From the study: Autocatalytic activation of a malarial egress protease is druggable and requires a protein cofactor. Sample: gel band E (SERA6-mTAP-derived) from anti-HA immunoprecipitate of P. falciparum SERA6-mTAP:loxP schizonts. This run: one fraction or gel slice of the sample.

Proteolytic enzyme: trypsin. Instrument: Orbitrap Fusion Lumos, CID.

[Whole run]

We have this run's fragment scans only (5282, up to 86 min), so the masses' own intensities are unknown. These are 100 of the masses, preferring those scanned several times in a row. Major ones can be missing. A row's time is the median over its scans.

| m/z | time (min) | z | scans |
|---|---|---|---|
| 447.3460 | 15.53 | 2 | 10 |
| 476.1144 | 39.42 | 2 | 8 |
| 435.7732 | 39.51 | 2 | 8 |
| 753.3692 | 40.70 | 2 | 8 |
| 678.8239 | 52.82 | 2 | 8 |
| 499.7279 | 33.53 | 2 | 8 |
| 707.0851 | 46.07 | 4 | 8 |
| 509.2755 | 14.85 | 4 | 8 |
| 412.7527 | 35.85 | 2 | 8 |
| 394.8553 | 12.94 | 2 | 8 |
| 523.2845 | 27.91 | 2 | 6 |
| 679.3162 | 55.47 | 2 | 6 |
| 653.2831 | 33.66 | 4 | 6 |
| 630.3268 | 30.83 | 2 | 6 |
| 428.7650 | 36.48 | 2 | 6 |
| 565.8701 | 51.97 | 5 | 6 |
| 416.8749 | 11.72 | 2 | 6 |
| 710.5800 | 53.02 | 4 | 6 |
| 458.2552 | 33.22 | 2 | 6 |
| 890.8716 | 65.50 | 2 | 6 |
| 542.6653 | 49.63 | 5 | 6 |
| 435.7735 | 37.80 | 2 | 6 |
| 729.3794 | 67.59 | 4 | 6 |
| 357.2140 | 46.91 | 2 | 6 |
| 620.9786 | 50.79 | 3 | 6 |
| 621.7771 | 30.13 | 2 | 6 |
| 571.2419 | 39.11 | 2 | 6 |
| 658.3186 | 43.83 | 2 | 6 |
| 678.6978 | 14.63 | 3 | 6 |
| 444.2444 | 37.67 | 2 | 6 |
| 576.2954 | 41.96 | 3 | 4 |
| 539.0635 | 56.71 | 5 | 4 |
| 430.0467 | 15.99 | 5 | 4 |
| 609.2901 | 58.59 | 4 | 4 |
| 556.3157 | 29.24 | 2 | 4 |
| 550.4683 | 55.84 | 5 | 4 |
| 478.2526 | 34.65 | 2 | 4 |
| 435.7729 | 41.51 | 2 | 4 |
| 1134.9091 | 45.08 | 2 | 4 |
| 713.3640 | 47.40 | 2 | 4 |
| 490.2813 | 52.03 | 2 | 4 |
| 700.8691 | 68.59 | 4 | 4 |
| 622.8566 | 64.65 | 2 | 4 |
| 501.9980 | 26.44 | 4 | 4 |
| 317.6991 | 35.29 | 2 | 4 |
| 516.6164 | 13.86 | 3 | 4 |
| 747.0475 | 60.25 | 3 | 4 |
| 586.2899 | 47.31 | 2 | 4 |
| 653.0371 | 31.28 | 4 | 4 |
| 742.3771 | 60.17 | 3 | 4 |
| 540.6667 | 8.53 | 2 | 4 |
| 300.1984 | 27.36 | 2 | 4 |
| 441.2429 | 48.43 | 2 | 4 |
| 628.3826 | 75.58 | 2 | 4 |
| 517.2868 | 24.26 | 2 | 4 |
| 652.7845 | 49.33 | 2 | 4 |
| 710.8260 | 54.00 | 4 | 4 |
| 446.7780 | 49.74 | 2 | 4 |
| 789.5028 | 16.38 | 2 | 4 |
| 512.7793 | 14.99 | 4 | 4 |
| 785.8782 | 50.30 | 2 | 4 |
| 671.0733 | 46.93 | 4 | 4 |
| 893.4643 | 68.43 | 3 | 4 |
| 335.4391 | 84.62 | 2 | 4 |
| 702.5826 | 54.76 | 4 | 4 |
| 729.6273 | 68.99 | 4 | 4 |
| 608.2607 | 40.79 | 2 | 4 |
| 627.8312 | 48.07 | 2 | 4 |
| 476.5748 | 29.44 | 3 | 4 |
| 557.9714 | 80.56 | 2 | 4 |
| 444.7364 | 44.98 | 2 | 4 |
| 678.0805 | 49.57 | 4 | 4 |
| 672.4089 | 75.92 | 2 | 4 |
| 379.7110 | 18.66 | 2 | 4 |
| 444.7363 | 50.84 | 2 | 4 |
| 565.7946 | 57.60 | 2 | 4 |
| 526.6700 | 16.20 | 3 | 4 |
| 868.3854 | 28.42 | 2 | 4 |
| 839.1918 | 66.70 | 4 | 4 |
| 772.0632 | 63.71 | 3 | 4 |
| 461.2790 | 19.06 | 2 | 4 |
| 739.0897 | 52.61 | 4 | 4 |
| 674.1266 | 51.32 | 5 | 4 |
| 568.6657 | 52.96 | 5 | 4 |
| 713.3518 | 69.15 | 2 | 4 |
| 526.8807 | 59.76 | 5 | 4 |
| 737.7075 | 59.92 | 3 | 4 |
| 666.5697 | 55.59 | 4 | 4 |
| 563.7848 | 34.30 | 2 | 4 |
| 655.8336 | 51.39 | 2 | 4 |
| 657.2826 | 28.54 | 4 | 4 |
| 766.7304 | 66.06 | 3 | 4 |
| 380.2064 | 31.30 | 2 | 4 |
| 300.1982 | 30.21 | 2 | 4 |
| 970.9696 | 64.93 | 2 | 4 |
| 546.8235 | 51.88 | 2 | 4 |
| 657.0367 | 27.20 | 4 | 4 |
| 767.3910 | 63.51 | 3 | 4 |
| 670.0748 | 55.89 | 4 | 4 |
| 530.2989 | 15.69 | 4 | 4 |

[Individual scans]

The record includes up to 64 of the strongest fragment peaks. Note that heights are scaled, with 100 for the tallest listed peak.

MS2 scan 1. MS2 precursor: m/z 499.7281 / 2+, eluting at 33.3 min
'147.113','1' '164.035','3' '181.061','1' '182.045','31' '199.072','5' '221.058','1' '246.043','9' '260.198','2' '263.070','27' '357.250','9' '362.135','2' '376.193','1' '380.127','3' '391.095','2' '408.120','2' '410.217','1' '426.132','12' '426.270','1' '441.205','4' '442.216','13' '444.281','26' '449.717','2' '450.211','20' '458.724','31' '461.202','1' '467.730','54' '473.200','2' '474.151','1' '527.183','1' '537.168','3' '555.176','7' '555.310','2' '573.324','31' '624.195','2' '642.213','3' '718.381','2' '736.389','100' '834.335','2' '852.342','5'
Sequence: DM[+15.9949]YESPIK, probability 99%
From: Serine-repeat antigen protein 6 (SERA6, Q9TY96)
Peak labels: y1 147.11, y2 260.20, y3 357.25, y4 444.28, y5 573.32, y6 736.39, y7(2+) 442.22, b2 263.07, b3 426.13, b4 555.18, b5 642.21, b7 852.34, y4-18 426.27, y5-18 555.31, y6-18 718.38, y7-64(2+) 410.22, b2-64 199.07, b3-64 362.14, b3-18 408.12, b4-18 537.17, b5-18 624.20, b7-18 834.34, a4 527.18, precursor-64(2+) 467.73

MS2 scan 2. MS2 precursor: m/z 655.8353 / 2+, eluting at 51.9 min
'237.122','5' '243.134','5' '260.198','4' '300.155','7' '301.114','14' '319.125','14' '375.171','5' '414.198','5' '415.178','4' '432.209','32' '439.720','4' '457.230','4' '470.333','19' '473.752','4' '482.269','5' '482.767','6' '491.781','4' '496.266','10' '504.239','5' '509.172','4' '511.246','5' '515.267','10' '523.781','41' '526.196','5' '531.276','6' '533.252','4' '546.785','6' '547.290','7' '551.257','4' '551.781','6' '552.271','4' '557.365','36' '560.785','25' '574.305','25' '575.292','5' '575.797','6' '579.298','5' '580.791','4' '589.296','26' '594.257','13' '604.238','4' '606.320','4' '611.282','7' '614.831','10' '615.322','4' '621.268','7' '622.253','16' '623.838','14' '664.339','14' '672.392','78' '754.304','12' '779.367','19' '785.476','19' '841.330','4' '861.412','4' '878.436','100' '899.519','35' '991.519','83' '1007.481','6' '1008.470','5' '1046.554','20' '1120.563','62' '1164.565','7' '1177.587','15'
Sequence: YTM[+15.9949]NLDSPLLK, probability 99%
From: EMP1-trafficking protein (PF3D7_1002100, Q8IK15)
Peak labels: y2 260.20, y4 470.33, y5 557.37, y6 672.39, y7 785.48, y8 899.52, y9 1046.55, y9(2+) 523.78, y10(2+) 574.31, b4 526.20, b6 754.30, b10 1164.57, y9-64(2+) 491.78, y9-17(2+) 515.27, b4-17 509.17, b5-18 621.27, b5-17 622.25, a2 237.12, precursor-64(2+) 623.84, internal M[+15.9949]NL 375.17

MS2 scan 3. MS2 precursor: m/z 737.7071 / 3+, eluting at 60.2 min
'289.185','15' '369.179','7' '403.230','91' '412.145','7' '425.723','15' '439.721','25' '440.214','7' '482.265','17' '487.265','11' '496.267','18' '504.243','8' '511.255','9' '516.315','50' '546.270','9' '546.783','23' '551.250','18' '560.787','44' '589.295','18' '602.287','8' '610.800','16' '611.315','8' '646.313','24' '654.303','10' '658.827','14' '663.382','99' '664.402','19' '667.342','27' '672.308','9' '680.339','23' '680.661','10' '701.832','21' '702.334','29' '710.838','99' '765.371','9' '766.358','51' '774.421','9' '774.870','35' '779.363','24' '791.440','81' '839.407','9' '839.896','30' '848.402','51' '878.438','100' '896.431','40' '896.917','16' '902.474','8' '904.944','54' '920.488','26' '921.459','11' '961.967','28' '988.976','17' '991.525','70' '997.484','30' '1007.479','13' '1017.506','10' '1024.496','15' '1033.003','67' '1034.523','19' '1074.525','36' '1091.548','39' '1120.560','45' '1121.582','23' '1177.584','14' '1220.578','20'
Sequence: LGEHNIDVLEGNEQFINAAK, probability 99%
From: Trypsin (P00761, Sus scrofa), a common contaminant
Peak labels: y3 289.19, y4 403.23, y5 516.32, y6 663.38, y7 791.44, y8 920.49, y9 1034.52, y10 1091.55, y10(2+) 546.27, y11 1220.58, y11(2+) 610.80, y12(2+) 667.34, b5 551.25, b7 779.36, b8 878.44, b8(2+) 439.72, b9 991.53, b9(2+) 496.27, b10 1120.56, b10(2+) 560.79, b11 1177.58, b11(2+) 589.30, b12(2+) 646.31, b13(2+) 710.84, b14(2+) 774.87, b15(2+) 848.40, b16(2+) 904.94, b17(2+) 961.97, b18(2+) 997.48, b19(2+) 1033.00, y7-17 774.42, y8-18 902.47, y9-17 1017.51, y10-17 1074.53, y11-17(2+) 602.29, y12-17(2+) 658.83, y14-18(2+) 765.37, b9-18(2+) 487.27, b13-18(2+) 701.83, b13-17(2+) 702.33, b14-17(2+) 766.36, b15-18(2+) 839.41, b15-17(2+) 839.90, b16-17(2+) 896.43, b18-17(2+) 988.98, b19-17(2+) 1024.50

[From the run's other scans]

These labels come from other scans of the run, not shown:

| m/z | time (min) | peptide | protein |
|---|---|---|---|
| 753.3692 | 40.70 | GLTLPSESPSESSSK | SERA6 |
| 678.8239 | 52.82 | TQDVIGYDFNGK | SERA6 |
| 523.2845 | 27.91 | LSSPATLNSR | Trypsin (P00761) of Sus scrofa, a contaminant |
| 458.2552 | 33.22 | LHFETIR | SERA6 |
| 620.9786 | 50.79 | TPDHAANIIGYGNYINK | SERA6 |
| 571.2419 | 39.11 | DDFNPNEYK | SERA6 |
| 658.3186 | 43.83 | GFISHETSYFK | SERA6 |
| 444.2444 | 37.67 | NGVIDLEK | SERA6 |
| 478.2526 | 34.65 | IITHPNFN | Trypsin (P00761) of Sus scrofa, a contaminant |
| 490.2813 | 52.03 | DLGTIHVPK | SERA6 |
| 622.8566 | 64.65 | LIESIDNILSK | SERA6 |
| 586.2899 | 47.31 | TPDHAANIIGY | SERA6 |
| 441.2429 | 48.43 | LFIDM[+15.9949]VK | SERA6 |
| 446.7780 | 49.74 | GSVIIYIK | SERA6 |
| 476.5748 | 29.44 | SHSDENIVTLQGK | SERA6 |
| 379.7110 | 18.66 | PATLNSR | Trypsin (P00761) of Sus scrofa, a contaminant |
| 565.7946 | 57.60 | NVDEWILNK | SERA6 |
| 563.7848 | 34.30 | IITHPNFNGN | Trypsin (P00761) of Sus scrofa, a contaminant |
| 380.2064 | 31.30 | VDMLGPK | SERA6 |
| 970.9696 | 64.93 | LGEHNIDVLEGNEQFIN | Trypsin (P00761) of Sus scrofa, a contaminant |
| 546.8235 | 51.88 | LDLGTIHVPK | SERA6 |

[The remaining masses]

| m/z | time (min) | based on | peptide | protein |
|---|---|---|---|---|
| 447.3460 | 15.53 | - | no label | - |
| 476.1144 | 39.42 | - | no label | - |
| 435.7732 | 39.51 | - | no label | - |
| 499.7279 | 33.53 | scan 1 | DM[+15.9949]YESPIK | SERA6 |
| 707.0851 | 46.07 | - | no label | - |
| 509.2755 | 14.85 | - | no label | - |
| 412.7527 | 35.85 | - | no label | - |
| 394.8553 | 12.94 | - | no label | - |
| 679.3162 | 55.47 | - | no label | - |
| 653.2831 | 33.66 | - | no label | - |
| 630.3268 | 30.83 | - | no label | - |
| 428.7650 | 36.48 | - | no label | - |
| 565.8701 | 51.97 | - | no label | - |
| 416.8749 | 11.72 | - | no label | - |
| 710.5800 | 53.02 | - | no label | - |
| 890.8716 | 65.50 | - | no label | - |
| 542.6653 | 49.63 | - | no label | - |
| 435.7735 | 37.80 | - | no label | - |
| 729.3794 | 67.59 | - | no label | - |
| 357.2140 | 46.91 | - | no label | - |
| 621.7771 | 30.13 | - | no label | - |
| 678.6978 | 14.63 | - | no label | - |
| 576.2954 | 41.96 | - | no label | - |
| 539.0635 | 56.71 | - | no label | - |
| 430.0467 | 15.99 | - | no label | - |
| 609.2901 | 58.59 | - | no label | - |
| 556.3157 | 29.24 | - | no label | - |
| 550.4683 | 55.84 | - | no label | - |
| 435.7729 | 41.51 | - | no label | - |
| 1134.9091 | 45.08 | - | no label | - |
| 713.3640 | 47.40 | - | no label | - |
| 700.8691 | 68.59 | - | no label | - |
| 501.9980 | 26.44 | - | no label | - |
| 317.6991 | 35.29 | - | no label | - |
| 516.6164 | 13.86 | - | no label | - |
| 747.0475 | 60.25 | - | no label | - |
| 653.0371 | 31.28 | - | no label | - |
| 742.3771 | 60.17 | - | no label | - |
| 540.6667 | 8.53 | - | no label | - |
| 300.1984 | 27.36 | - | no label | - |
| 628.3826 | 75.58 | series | probably a PEG-type polymer or detergent, one of a series 44.026 Da apart in neutral mass | - |
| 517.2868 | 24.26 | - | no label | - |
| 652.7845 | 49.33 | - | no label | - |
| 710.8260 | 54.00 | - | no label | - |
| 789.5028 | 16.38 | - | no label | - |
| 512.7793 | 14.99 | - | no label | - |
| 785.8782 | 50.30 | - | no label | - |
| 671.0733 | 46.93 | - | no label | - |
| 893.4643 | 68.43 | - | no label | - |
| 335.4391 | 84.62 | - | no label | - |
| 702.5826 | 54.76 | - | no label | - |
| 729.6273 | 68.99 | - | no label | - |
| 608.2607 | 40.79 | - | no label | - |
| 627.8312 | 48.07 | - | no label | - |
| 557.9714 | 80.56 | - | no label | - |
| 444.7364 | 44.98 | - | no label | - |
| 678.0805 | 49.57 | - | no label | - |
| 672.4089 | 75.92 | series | probably a PEG-type polymer or detergent, one of a series 44.026 Da apart in neutral mass | - |
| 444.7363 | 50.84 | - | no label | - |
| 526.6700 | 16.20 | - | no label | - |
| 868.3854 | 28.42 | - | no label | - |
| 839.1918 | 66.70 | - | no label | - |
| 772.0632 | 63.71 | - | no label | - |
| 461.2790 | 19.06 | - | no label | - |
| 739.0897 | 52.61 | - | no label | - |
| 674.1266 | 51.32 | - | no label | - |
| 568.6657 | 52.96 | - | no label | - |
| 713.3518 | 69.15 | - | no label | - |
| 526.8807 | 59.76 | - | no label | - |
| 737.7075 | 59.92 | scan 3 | LGEHNIDVLEGNEQFINAAK | Trypsin (P00761) of Sus scrofa, a contaminant |
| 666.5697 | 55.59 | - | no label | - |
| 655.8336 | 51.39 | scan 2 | YTM[+15.9949]NLDSPLLK | EMP1-trafficking protein (Q8IK15) |
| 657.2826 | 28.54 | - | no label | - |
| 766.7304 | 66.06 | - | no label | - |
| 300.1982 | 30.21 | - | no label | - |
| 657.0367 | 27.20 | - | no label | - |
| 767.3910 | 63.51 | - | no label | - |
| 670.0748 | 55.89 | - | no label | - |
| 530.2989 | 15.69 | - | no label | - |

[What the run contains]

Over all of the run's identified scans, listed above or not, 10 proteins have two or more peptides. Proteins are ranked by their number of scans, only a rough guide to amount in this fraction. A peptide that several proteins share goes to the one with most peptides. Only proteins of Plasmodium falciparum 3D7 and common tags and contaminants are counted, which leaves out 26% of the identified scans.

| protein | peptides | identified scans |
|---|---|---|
| Serine-repeat antigen protein 6 (SERA6, Q9TY96) | 150 | 395 |
| Trypsin (P00761, Sus scrofa), a common contaminant | 47 | 169 |
| Keratin, type II cytoskeletal 1 (KRT1, P04264, Homo sapiens), a common contaminant | 22 | 49 |
| Keratin, type I cytoskeletal 9 (KRT9, P35527, Homo sapiens), a common contaminant | 12 | 25 |
| Keratin, type I cytoskeletal 10 (KRT10, P13645, Homo sapiens), a common contaminant | 8 | 16 |
| Keratin, type II cytoskeletal 2 epidermal (KRT2, P35908, Homo sapiens), a common contaminant | 7 | 12 |
| Duffy binding-like merozoite surface protein (PF3D7_1035700, Q8IJ52) | 5 | 12 |
| EMP1-trafficking protein (PF3D7_1002100, Q8IK15) | 3 | 7 |
| Membrane associated histidine-rich protein 1 (PF3D7_1370300, C0H5L9) | 3 | 4 |
| Albumin (ALB, P02769, Bos taurus), a common contaminant | 2 | 3 |